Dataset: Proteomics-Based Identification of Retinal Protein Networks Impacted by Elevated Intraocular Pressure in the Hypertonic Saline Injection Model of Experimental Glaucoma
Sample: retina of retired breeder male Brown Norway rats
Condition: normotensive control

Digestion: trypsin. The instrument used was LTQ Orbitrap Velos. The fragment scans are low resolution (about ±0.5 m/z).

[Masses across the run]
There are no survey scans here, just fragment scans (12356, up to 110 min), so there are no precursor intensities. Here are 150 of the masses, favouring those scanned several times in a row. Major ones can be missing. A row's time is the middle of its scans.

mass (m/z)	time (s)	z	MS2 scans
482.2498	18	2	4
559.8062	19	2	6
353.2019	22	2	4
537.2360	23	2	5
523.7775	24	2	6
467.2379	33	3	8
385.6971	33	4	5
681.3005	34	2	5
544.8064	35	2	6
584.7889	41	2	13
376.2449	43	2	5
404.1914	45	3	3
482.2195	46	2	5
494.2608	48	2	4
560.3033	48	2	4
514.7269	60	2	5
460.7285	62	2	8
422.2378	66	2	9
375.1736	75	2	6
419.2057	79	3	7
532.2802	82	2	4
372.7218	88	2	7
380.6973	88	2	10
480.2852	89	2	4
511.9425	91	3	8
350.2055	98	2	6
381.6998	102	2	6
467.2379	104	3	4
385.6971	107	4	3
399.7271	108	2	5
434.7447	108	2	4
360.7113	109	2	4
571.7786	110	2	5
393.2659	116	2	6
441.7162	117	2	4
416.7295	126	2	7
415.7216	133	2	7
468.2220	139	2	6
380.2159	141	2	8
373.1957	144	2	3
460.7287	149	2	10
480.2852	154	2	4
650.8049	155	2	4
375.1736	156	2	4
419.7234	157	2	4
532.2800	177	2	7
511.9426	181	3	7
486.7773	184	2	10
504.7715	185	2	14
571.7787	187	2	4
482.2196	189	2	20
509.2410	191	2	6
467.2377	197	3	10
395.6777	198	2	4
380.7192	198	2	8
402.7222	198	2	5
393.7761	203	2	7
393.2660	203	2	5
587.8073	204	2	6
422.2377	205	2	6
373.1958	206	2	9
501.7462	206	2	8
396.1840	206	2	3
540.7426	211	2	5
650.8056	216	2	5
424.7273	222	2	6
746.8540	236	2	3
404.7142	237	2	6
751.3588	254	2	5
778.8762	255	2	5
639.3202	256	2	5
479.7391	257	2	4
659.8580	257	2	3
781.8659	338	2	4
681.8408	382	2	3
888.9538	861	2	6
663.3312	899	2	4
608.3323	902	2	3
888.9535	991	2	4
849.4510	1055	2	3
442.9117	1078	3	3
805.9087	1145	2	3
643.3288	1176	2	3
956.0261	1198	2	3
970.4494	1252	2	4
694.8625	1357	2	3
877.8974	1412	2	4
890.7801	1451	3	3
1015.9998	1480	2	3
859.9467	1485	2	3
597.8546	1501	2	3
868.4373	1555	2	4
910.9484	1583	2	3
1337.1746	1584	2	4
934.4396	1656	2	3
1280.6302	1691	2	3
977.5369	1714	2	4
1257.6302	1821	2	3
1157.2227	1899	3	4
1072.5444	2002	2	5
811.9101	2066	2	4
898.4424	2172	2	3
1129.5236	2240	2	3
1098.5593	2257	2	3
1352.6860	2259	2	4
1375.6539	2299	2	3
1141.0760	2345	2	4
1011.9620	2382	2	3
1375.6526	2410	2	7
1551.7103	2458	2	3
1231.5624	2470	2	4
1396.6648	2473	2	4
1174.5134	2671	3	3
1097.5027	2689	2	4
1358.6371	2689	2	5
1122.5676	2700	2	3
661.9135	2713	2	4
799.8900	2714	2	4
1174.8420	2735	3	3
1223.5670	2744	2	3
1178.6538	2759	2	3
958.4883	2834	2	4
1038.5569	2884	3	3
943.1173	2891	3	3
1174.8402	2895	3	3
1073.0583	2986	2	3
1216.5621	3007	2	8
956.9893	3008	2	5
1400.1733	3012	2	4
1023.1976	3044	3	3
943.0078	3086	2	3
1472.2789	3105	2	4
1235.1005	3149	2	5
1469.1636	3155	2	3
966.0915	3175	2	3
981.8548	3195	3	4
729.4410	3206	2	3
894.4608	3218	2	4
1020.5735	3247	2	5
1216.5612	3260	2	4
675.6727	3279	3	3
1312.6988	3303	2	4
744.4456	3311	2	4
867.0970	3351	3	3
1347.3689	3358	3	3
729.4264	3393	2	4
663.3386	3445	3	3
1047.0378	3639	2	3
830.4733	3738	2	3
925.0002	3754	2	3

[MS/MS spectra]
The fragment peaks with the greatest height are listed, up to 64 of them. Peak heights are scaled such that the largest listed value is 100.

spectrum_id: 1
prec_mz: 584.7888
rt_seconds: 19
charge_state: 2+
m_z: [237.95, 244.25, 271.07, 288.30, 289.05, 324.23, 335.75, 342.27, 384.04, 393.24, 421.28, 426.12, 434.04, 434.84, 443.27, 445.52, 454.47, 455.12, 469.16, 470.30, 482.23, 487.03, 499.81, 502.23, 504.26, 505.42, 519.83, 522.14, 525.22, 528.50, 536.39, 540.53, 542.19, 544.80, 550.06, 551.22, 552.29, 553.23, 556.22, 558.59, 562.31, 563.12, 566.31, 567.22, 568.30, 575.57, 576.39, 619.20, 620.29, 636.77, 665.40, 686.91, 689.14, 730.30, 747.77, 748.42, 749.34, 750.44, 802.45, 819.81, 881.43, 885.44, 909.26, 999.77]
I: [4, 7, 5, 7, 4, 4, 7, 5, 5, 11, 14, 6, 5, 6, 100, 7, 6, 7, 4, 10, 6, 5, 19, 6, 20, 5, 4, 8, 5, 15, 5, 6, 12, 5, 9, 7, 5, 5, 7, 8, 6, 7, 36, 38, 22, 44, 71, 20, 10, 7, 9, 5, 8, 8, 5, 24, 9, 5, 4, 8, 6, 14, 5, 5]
Interpretation: LGIHEDSQNR (confidence 99%)
Annotation: 443.27 y7²⁺, 575.57 prec-H2O²⁺, 748.42 y6, 619.20 y5, 504.26 y4, 499.81 y8²⁺, 528.50 y9²⁺, 421.28 b4, 885.44 y7, 393.24 a4, 620.29 y5 iso1, 749.34 y6 iso1, 665.40 b6, 730.30 y6-H2O, 505.42 y4 iso1, 289.05 y2

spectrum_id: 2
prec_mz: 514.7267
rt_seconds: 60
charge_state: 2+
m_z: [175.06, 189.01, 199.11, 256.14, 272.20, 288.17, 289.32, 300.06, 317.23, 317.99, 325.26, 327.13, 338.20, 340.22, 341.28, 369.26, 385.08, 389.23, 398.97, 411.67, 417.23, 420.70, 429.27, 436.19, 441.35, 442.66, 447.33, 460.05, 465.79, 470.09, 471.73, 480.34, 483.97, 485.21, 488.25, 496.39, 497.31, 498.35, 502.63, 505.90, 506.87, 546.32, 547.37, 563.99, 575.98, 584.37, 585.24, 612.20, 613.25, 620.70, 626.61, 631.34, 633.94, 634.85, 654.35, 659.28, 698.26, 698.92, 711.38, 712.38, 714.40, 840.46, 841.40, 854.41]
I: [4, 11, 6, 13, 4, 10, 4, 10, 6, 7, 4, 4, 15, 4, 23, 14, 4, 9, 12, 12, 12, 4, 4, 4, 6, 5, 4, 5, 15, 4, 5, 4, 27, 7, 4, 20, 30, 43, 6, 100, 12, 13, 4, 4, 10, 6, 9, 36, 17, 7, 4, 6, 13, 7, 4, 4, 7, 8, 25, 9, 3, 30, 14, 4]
Interpretation: TSEVNC[+57.0215]YR (confidence 99%)
Annotation: 505.90 prec-H2O²⁺, 498.35 y3, 612.20 y4, 840.46 y6, 711.38 y5, 613.25 y4 iso1, 338.20 y2, 841.40 y6 iso1, 417.23 b4, 189.01 b2, 300.06 b3-H2O, 712.38 y5 iso1, 854.41 b7, 175.06 y1

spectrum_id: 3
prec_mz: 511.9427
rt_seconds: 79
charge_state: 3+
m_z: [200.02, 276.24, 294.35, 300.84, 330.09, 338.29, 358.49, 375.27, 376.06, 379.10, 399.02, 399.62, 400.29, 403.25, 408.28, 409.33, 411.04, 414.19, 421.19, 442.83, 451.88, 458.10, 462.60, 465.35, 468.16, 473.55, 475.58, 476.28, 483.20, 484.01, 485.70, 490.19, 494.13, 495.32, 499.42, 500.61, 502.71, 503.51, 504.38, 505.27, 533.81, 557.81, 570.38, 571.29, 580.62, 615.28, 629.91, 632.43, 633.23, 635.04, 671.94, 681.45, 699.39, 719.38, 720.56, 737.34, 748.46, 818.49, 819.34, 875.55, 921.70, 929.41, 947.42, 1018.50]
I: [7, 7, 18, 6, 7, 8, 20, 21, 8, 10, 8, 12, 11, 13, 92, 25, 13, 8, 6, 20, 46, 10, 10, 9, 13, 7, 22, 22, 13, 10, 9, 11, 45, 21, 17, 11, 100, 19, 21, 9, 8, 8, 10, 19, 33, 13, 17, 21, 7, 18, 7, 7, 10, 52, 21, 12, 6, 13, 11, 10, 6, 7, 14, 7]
Interpretation: HKHIAEVSQEVTR (confidence 99%)
Annotation: 408.28 b7²⁺, 719.38 y6, 451.88 b8²⁺, 580.62 b10²⁺, 720.56 y6 iso1, 375.27 y3, 632.43 y5, 504.38 y4, 442.83 b8-H2O²⁺, 571.29 b10-H2O²⁺, 294.35 b5²⁺, 635.04 y11²⁺, 629.91 b11²⁺, 947.42 y8, 403.25 b3, 818.49 y7, 570.38 b5-NH3, 505.27 y4 iso1, 276.24 y2, 1018.50 y9, 929.41 y8-H2O, 633.23 y5 iso1

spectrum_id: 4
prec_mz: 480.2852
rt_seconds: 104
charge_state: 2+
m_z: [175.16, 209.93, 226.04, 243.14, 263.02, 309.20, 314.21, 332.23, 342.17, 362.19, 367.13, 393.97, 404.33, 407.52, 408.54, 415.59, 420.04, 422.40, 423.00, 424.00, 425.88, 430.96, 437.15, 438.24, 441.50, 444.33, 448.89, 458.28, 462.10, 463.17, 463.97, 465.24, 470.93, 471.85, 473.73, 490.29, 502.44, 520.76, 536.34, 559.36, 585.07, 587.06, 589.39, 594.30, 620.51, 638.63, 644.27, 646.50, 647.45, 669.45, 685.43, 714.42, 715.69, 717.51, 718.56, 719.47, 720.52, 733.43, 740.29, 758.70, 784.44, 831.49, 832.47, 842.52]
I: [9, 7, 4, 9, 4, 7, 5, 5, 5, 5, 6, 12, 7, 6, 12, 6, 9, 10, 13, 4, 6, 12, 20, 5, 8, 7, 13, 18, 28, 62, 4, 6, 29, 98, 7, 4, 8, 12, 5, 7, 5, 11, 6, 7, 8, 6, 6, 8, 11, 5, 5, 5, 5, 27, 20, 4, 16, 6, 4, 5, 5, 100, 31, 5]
Interpretation: KNAGSLLTR (confidence 99%)
Annotation: 831.49 y8, 832.47 y8 iso1, 717.51 y7, 458.28 b5, 243.14 b2, 175.16 y1, 646.50 y6, 502.44 y4, 589.39 y5, 314.21 b3

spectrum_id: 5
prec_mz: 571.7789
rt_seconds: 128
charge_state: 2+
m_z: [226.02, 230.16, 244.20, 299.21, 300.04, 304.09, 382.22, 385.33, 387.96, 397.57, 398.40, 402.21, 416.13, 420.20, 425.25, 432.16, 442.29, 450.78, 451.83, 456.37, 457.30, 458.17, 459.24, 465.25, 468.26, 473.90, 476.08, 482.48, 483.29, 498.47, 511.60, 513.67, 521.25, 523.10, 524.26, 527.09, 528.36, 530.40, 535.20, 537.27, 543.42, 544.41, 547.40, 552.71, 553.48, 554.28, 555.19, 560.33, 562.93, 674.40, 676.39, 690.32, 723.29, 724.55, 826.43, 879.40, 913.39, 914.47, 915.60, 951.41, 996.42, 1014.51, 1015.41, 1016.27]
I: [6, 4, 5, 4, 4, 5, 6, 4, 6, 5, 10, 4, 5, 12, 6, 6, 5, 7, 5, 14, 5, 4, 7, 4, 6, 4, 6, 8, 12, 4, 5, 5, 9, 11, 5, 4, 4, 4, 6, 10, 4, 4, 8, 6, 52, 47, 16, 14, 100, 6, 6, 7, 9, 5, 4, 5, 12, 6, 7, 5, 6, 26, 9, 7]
Interpretation: KTSYQDC[+57.0215]IK (confidence 99%)
Annotation: 562.93 prec-H2O²⁺, 1014.51 y8, 913.39 y7, 420.20 y3, 723.29 b6, 1015.41 y8 iso1, 535.20 y4, 914.47 y7 iso1, 826.43 y6, 299.21 b3-H2O, 230.16 b2, 402.21 y3-H2O

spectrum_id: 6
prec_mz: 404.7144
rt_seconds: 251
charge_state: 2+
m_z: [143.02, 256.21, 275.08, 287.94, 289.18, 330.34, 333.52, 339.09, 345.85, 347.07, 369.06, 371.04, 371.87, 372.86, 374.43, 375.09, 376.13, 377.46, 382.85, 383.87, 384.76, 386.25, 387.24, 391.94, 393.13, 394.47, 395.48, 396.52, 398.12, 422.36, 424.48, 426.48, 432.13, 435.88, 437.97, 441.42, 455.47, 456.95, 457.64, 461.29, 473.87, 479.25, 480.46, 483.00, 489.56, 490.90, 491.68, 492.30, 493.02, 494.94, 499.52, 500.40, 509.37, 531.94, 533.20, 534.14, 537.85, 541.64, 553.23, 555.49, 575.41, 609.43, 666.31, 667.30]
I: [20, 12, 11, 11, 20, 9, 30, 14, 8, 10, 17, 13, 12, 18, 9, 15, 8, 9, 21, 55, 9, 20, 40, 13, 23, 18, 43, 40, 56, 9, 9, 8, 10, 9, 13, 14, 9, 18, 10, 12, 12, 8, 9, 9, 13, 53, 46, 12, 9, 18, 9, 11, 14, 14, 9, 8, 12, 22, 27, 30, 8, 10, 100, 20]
Interpretation: AAIDYQK (confidence 95%)
Annotation: 666.31 y5, 395.48 prec-H2O²⁺, 553.23 y4, 143.02 b2, 667.30 y5 iso1, 371.04 b4, 256.21 b3, 275.08 y2

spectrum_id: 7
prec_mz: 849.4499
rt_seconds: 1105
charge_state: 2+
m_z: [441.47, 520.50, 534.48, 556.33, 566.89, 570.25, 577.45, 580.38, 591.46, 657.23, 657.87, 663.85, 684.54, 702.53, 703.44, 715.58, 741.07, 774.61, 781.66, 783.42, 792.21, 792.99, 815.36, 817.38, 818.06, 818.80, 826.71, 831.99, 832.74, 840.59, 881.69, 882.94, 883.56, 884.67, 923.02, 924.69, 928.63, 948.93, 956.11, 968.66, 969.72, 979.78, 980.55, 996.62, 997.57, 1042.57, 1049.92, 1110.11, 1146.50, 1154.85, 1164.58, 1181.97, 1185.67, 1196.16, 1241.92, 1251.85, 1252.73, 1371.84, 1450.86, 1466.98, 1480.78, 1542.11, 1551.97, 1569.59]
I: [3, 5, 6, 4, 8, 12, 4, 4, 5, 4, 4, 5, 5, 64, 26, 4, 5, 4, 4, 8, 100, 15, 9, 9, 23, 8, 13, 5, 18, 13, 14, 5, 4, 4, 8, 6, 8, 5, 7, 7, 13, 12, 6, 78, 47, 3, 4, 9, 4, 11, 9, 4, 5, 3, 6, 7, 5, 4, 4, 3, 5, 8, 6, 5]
Interpretation: DGRGAAQNIIPASTGAAK (confidence 99%)
Annotation: 792.21 y17²⁺, 996.62 b10, 702.53 y8, 997.57 b10 iso1, 703.44 y8 iso1, 840.59 prec-H2O²⁺, 815.36 y9, 1164.58 b12, 928.63 y10, 1251.85 b13, 968.66 a10, 1241.92 y13, 1551.97 b17, 534.48 y6, 1480.78 b16, 684.54 y8-H2O, 1252.73 b13 iso1, 883.56 b9, 1042.57 y11

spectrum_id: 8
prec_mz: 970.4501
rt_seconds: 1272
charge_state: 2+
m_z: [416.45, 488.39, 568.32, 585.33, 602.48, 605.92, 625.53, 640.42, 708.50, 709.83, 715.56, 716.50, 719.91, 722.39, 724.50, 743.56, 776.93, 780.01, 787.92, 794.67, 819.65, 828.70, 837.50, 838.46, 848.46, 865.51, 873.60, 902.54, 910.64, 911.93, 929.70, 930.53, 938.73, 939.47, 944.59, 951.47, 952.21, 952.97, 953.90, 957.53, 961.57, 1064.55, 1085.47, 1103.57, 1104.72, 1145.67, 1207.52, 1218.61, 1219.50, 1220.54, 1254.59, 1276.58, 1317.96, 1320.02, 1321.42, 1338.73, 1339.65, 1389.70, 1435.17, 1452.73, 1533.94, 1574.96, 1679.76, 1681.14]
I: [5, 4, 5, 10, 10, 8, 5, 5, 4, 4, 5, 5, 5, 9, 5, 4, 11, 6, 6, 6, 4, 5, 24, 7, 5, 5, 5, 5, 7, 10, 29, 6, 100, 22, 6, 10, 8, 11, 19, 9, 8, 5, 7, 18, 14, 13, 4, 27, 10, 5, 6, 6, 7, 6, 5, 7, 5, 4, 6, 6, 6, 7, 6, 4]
Interpretation: M[+15.9949]SMKEVDEQMLNVQNK (confidence 55%); MSM[+15.9949]KEVDEQMLNVQNK (confidence 45%)
Annotation, taking the likeliest candidate: 1218.61 y10, 837.50 b7, 1103.57 y9, 1104.72 y9 iso1, 1219.50 y10 iso1, 602.48 y5, 585.33 y5-NH3, 722.39 b6, 957.53 y8-NH3, 961.57 prec-H2O²⁺, 1317.96 y11, 838.46 b7 iso1, 1574.96 y13, 1338.73 b11, 1533.94 b13-H2O, 1452.73 b12, 1679.76 b14, 1339.65 b11 iso1, 715.56 y6, 828.70 y7-H2O, 488.39 y4, 1207.52 b10-H2O, 819.65 b7-H2O

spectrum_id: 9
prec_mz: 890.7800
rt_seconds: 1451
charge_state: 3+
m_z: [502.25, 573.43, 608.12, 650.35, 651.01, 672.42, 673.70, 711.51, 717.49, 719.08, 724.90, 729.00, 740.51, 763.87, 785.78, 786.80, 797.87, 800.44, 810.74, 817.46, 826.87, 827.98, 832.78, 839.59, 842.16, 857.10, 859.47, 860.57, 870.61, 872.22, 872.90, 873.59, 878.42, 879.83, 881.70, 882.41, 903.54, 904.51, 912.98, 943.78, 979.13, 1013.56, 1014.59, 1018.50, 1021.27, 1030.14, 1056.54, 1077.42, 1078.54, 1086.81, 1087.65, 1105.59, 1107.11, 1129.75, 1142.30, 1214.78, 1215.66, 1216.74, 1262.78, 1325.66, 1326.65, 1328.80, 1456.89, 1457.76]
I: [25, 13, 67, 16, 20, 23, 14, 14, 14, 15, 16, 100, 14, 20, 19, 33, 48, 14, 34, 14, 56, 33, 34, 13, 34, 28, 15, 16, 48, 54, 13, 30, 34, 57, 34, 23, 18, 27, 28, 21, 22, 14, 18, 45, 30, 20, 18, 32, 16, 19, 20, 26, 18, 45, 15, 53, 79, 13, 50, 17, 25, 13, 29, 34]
Interpretation: LQKQDGDRDSALEPVN[+0.9840]GEVTDAALK (confidence 90%)
Annotation: 729.00 y14²⁺ or b13²⁺, 608.12 y12²⁺ or b11²⁺, 826.87 b15²⁺, 1214.78 y12 or b11, 1262.78 b24²⁺, 1018.50 y10, 810.74 y23³⁺, 1077.42 b20²⁺, 1456.89 y14 or b13, 912.98 b17²⁺, 672.42 y13²⁺, 943.78 y18²⁺, 903.54 y9, 1056.54 b9, 1142.30 y22-H2O²⁺, 717.49 y7

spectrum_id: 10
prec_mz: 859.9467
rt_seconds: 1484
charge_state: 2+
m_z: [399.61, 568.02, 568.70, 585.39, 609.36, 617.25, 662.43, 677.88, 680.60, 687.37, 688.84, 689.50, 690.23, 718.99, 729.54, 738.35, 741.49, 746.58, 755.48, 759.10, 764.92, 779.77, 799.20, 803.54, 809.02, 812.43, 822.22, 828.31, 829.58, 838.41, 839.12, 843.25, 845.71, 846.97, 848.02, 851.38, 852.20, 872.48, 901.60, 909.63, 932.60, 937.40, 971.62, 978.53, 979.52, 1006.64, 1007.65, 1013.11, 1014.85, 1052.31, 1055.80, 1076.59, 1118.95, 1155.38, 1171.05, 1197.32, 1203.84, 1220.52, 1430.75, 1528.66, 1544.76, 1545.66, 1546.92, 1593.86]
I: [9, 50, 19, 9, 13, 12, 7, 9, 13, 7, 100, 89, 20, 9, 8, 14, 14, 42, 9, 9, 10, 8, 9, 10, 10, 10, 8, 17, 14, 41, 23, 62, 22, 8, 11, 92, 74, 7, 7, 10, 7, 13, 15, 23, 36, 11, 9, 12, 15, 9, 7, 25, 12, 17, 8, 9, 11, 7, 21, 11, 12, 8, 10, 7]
Interpretation: NLDIERPTYTNLNR (confidence 99%)
Annotation: 688.84 y11²⁺, 851.38 prec-H2O²⁺, 568.02 y9²⁺, 746.58 y12²⁺, 838.41 b7, 978.53 y8, 1430.75 b12, 741.49 b6, 1544.76 b13, 617.25 y5, 1203.84 b10, 585.39 b5, 1545.66 b13 iso1

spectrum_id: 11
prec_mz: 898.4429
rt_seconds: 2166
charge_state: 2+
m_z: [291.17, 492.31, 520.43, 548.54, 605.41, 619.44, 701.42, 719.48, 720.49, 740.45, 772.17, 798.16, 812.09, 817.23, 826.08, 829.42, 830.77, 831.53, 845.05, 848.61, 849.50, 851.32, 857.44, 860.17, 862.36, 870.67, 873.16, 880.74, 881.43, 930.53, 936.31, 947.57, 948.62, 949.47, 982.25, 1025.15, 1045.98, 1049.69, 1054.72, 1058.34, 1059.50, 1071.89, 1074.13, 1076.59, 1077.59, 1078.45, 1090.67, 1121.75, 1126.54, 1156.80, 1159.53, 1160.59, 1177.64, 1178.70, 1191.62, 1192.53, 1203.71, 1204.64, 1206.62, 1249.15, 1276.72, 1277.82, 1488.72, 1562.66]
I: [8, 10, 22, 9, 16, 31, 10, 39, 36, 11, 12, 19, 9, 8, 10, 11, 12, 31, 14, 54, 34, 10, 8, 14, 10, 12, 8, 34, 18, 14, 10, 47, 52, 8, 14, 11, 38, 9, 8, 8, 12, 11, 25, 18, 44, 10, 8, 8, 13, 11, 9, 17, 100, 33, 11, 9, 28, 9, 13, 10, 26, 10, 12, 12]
Interpretation: GADYLVTEVENGGSLGSK (confidence 99%)
Annotation: 1177.64 y12, 848.61 y9, 948.62 b9, 947.57 y10, 1077.59 b10, 719.48 y8, 1178.70 y12 iso1, 831.53 b8-H2O, 619.44 b6, 1276.72 y13, 520.43 b5, 1076.59 y11, 1160.59 y12-NH3, 605.41 y7, 930.53 b9-H2O or y10-NH3, 1488.72 b15-NH3, 1059.50 b10-H2O or y11-NH3, 1191.62 b11, 1277.82 y13 iso1, 701.42 y8-H2O, 1078.45 b10 iso1, 492.31 a5, 548.54 y6, 1192.53 b11 iso1, 949.47 b9 iso1, 291.17 y3

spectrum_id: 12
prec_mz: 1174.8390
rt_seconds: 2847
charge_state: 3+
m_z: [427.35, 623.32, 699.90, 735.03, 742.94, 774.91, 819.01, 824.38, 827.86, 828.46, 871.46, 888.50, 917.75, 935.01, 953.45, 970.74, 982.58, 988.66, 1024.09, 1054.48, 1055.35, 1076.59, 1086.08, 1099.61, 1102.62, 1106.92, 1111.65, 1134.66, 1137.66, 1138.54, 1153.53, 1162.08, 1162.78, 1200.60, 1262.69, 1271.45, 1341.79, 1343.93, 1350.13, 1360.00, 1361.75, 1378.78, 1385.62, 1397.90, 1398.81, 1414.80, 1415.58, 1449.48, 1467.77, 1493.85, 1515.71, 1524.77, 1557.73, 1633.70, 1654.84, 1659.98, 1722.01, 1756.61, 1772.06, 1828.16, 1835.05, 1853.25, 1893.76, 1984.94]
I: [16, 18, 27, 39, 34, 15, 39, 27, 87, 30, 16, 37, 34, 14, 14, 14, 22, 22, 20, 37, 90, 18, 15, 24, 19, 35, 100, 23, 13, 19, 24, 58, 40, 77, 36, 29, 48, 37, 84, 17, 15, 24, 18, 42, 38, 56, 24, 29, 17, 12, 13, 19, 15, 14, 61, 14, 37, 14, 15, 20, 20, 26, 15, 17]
Interpretation: QTFTGHESDINAIC[+57.0215]FFPN[+0.9840]GNAFATGSDDATC[+57.0215]R (confidence 80%)
Annotation: 1111.65 y20²⁺, 1055.35 y19²⁺, 827.86 y16²⁺, 1350.13 b25²⁺, 1200.60 y11, 1654.84 y16, 1162.08 b21²⁺, 1414.80 b13, 888.50 b8, 1722.01 b15, 1271.45 b23²⁺, 824.38 y7, 1099.61 b10-NH3, 982.58 y9, 1102.62 y20-H2O²⁺, 1385.62 y13, 871.46 b8-NH3, 1557.73 y15, 1361.75 y25²⁺, 935.01 b16²⁺

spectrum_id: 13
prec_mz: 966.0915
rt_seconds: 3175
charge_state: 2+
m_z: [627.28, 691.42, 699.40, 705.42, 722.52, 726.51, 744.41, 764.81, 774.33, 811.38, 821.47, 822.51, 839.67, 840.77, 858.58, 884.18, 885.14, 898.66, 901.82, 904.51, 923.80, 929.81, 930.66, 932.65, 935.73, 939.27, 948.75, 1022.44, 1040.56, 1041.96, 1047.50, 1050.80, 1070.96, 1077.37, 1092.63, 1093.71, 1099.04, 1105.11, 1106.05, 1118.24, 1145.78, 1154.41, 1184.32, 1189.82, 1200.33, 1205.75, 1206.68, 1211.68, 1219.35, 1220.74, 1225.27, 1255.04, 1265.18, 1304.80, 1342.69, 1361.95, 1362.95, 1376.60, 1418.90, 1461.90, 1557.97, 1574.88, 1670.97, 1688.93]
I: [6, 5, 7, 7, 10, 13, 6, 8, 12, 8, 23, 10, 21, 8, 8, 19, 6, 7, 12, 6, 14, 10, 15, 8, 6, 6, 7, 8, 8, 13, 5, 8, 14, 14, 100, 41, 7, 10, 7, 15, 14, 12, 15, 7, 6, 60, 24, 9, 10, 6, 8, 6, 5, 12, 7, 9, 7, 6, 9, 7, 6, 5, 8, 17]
Interpretation: VTIAQGGVLPNIQAVLLPK (confidence 99%)
Annotation: 1092.63 y10, 1205.75 y11, 1093.71 y10 iso1, 1206.68 y11 iso1, 821.47 b9-H2O, 726.51 b8, 1304.80 y12, 822.51 b9-H2O iso1, 1418.90 y14, 1361.95 y13, 1670.97 b17-NH3, 1461.90 b15, 1362.95 y13 iso1, 627.28 b7, 1557.97 b16-NH3, 1574.88 b16

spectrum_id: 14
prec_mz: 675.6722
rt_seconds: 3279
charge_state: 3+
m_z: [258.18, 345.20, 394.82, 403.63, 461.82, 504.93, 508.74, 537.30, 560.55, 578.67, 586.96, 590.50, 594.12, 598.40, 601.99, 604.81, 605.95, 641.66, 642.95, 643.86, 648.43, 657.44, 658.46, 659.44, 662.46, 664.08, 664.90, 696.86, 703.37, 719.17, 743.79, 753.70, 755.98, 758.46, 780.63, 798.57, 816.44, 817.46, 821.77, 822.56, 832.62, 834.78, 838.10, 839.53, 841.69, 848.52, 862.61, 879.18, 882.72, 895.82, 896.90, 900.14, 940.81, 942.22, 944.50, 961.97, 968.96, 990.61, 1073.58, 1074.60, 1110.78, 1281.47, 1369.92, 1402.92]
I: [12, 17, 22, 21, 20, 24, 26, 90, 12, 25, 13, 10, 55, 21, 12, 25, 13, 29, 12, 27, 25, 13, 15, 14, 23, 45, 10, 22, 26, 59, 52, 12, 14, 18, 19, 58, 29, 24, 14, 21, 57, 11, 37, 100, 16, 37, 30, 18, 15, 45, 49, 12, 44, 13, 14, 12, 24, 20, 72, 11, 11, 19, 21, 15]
Interpretation: NM[+15.9949]AEQIIQEIYSQVQSK (confidence 99%)
Annotation: 839.53 y7, 537.30 b9²⁺, 1073.58 b9, 719.17 b12²⁺, 832.62 b14²⁺, 594.12 b10²⁺, 896.90 b15²⁺, 838.10 y14-H2O²⁺, 816.44 b7, 703.37 b6, 345.20 y3-NH3, 882.72 y15²⁺, 658.46 y6-H2O, 944.50 b8, 1074.60 b9 iso1

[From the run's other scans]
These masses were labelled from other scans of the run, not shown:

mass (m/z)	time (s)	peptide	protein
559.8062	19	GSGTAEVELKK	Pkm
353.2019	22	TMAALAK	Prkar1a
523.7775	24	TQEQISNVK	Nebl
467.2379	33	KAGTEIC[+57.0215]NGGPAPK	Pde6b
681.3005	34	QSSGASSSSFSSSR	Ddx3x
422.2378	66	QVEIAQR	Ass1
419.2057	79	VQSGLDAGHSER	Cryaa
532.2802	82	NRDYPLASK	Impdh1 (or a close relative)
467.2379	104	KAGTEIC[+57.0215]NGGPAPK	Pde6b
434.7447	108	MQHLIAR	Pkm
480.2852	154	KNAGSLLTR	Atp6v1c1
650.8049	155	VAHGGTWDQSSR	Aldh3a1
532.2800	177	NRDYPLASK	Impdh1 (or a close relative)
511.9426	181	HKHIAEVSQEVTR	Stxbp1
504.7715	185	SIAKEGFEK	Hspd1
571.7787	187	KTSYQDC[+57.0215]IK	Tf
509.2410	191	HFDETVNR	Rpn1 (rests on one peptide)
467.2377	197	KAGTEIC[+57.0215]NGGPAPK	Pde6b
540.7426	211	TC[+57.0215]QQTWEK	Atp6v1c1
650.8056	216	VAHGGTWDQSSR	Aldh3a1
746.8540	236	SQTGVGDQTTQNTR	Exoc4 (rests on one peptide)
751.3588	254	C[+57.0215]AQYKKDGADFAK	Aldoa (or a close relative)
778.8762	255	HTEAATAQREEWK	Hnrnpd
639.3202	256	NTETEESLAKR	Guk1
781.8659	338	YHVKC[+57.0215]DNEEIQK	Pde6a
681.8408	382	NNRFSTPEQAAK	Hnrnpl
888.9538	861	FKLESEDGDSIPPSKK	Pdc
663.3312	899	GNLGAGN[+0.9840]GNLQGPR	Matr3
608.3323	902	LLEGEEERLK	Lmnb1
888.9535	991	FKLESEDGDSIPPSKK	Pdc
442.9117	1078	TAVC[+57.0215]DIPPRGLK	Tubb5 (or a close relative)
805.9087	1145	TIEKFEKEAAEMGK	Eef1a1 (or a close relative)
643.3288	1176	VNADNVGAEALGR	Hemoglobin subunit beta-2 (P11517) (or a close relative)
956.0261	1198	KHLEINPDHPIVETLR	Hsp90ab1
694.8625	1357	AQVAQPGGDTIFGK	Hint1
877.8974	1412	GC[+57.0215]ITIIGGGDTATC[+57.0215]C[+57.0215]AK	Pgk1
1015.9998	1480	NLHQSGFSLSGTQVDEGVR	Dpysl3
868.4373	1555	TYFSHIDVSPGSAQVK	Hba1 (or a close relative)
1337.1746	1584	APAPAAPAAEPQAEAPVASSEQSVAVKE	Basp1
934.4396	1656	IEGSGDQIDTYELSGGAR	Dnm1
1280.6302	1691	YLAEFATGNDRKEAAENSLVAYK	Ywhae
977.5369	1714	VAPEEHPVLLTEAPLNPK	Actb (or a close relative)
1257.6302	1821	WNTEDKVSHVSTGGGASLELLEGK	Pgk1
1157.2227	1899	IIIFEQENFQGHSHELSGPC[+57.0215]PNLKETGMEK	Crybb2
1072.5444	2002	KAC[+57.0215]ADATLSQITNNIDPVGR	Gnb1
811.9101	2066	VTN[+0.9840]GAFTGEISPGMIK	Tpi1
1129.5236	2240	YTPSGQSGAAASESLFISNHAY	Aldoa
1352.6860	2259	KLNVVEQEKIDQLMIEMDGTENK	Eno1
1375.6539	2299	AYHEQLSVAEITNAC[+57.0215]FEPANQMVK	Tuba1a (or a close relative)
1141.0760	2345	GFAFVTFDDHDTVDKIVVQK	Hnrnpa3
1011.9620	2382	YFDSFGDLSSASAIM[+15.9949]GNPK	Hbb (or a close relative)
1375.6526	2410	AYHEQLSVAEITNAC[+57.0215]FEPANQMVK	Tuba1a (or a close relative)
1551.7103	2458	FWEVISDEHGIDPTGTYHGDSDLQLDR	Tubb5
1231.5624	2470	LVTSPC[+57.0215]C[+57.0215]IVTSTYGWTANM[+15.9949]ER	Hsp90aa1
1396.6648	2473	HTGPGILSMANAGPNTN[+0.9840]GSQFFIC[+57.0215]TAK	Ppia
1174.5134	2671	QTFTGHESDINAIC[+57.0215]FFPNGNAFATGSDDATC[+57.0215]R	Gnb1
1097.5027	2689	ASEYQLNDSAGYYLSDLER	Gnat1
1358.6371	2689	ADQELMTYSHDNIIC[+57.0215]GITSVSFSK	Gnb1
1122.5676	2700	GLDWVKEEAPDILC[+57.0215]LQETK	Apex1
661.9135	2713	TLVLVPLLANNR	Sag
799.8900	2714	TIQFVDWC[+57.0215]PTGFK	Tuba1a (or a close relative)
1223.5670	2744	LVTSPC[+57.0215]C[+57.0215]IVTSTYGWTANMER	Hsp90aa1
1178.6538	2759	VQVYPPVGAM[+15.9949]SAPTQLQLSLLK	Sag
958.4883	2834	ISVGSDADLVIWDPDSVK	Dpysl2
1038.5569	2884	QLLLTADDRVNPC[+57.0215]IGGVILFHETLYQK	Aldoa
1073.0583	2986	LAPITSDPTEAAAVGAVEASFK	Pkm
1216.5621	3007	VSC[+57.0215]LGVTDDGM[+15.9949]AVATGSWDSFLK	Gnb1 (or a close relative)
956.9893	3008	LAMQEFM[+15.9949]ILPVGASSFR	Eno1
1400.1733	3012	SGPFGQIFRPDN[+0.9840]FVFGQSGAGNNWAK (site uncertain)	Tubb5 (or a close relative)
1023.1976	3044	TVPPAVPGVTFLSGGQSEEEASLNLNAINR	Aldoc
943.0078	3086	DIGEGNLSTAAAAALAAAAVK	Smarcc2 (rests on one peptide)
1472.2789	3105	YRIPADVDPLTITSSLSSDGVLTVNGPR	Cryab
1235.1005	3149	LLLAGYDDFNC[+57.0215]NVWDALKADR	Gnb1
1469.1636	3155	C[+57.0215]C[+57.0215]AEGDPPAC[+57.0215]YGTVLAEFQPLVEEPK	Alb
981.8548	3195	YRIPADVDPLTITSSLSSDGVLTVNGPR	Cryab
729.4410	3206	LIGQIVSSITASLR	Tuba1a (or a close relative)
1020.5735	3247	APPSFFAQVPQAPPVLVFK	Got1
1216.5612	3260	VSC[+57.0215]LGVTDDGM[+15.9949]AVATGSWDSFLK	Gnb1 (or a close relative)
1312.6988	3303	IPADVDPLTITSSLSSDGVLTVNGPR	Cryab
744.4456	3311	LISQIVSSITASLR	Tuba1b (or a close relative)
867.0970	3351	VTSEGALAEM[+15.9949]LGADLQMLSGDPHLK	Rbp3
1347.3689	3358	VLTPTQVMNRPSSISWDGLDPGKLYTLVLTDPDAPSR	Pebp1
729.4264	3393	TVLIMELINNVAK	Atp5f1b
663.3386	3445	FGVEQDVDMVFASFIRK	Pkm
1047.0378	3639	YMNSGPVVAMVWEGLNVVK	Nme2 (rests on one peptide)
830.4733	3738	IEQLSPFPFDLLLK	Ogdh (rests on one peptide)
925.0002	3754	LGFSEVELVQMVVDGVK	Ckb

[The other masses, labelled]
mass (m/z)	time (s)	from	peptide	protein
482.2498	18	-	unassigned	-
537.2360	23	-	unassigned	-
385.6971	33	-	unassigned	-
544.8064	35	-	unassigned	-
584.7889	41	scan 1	LGIHEDSQNR	Hsp90aa1
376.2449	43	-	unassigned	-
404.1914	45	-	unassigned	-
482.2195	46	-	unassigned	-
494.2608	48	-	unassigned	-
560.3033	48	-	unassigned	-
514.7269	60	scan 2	TSEVNC[+57.0215]YR	Cnbp
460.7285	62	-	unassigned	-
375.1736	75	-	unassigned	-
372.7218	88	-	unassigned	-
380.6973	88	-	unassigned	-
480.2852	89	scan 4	KNAGSLLTR	Atp6v1c1
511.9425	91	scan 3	HKHIAEVSQEVTR	Stxbp1
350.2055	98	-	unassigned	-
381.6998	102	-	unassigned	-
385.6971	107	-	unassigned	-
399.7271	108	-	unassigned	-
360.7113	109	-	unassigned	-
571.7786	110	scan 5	KTSYQDC[+57.0215]IK	Tf
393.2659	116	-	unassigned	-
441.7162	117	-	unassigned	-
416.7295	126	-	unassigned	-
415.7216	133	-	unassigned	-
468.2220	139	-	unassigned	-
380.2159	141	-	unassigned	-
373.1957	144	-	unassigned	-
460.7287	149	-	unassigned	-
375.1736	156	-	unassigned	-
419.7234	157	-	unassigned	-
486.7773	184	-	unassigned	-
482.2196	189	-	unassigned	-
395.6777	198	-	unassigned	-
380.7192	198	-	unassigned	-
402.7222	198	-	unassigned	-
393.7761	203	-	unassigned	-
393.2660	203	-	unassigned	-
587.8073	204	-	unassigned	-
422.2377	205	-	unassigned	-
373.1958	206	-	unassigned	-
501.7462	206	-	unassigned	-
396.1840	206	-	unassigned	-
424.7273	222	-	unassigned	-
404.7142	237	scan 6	AAIDYQK	Mat2a
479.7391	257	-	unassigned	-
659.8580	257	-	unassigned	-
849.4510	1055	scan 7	DGRGAAQNIIPASTGAAK	Gapdh
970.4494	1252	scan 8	M[+15.9949]SMKEVDEQMLNVQNK (site uncertain)	Tubb5 (or a close relative)
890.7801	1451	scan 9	LQKQDGDRDSALEPVN[+0.9840]GEVTDAALK	Fam169a
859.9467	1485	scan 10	NLDIERPTYTNLNR	Tuba1a (or a close relative)
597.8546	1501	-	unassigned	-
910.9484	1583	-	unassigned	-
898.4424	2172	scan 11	GADYLVTEVENGGSLGSK	Pkm
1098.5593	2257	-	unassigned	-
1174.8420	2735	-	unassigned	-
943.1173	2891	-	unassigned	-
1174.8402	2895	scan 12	QTFTGHESDINAIC[+57.0215]FFPN[+0.9840]GNAFATGSDDATC[+57.0215]R (uncertain)	Gnb1, if the peptide is right
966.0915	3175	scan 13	VTIAQGGVLPNIQAVLLPK	Histone H2A type 1-C (P0C169) (or a close relative)
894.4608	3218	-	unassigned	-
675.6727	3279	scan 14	NM[+15.9949]AEQIIQEIYSQVQSK	Tkt

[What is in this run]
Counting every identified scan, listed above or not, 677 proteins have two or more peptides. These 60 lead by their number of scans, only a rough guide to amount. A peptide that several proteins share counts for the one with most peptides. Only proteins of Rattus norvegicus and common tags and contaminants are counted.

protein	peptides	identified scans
Glyceraldehyde-3-phosphate dehydrogenase (Gapdh, P04797)	33	268
Alpha-enolase (Eno1, P04764)	36	175
Pyruvate kinase PKM (Pkm, P11980)	50	147
Guanine nucleotide-binding protein G(I)/G(S)/G(T) subunit beta-1 (Gnb1, P54311)	22	147
Actin, cytoplasmic 1 (Actb, P60711)	27	144
Alpha-crystallin A chain (Cryaa, P24623)	17	124
Tubulin beta-5 chain (Tubb5, P69897)	41	120
S-arrestin (Sag, P15887)	33	94
Tubulin alpha-1A chain (Tuba1a, P68370) (or a close relative)	27	92
Creatine kinase B-type (Ckb, P07335)	23	87
Albumin (Alb, P02770)	46	81
Vimentin (Vim, P31000)	35	81
Heat shock protein HSP 90-alpha (Hsp90aa1, P82995)	35	75
Ciliary rootlet coiled-coil, rootletin (Crocc, A0A8I5ZM97)	57	74
Transketolase (Tkt, P50137)	34	74
G protein subunit alpha transducin 1 (Gnat1, D3ZSS5)	23	74
Clathrin heavy chain 1 (Cltc, P11442)	47	73
Phosphoglycerate kinase 1 (Pgk1, P16617)	35	71
Retinol-binding protein 3 (Rbp3, G3V8Q4)	35	69
Sodium/potassium-transporting ATPase subunit alpha-3 (Atp1a3, P06687)	39	66
Fructose-bisphosphate aldolase A (Aldoa, P05065)	27	66
Glutamine synthetase (Glul, P09606)	23	57
Fructose-bisphosphate aldolase C (Aldoc, P09117)	27	53
Heat shock cognate 71 kDa protein (Hspa8, P63018)	28	52
Syntaxin-binding protein 1 (Stxbp1, P61765)	19	52
Glucose-6-phosphate isomerase (Gpi, Q6P6V0)	24	50
Triosephosphate isomerase (Tpi1, P48500)	24	49
ATP synthase F(1) complex catalytic subunit beta, mitochondrial (Atp5f1b, P10719)	21	49
Aspartate aminotransferase, cytoplasmic (Got1, P13221)	27	48
Alpha-crystallin B chain (Cryab, P23928)	20	47
Inosine-5'-monophosphate dehydrogenase 1 (Impdh1, D3ZLZ7)	20	47
Dihydropyrimidinase-related protein 2 (Dpysl2, P47942)	24	46
Phosphodiesterase (Pde6b, A6KPF9)	13	45
Ubiquitin-like modifier-activating enzyme 1 (Uba1, Q5U300)	25	44
Far upstream element-binding protein 2 (Khsrp, Q99PF5)	12	44
Vesicle-fusing ATPase (Nsf, Q9QUL6)	29	43
Gamma-enolase (Eno2, P07323)	19	43
Carbonic anhydrase 2 (Ca2, P27139)	20	42
Serotransferrin (Tf, P12346)	26	41
V-type proton ATPase subunit B, brain isoform (Atp6v1b2, P62815)	21	40
V-type proton ATPase catalytic subunit A (Atp6v1a, A0A1W2Q641)	22	39
Hemoglobin subunit beta-2 (P11517)	21	39
Rhodopsin (Rho, A6IL03)	9	39
Beta-crystallin B2 (Crybb2, P62697)	23	38
L-lactate dehydrogenase A chain (Ldha, P04642)	21	38
Erythrocyte membrane protein band 4.1-like 2 (Epb41l2, A0A0G2K162)	24	36
Hemoglobin subunit alpha-1/2 (Hba1, P01946)	11	35
Phosphoglycerate mutase 1 (Pgam1, P25113)	16	33
Phosducin (Pdc, P20942)	12	33
Lamin-B1 (Lmnb1, P70615)	21	32
Peptidyl-prolyl cis-trans isomerase A (Ppia, P10111)	11	32
Rab GDP dissociation inhibitor alpha (Gdi1, P50398)	20	31
Spectrin alpha chain, non-erythrocytic 1 (Sptan1, P16086)	19	31
14-3-3 protein zeta/delta (Ywhaz, P63102)	19	30
Heat shock 70 kDa protein 4L (Hspa4l, F7F2F3)	19	30
Transitional endoplasmic reticulum ATPase (Vcp, P46462)	24	29
Elongation factor 2 (Eef2, P05197)	22	29
Spectrin beta chain (Sptbn1, A6JQC5)	21	29
Protein kinase C and casein kinase substrate in neurons protein 1 (Pacsin1, Q9Z0W5)	19	29
Heterogeneous nuclear ribonucleoprotein K (Hnrnpk, P61980)	19	29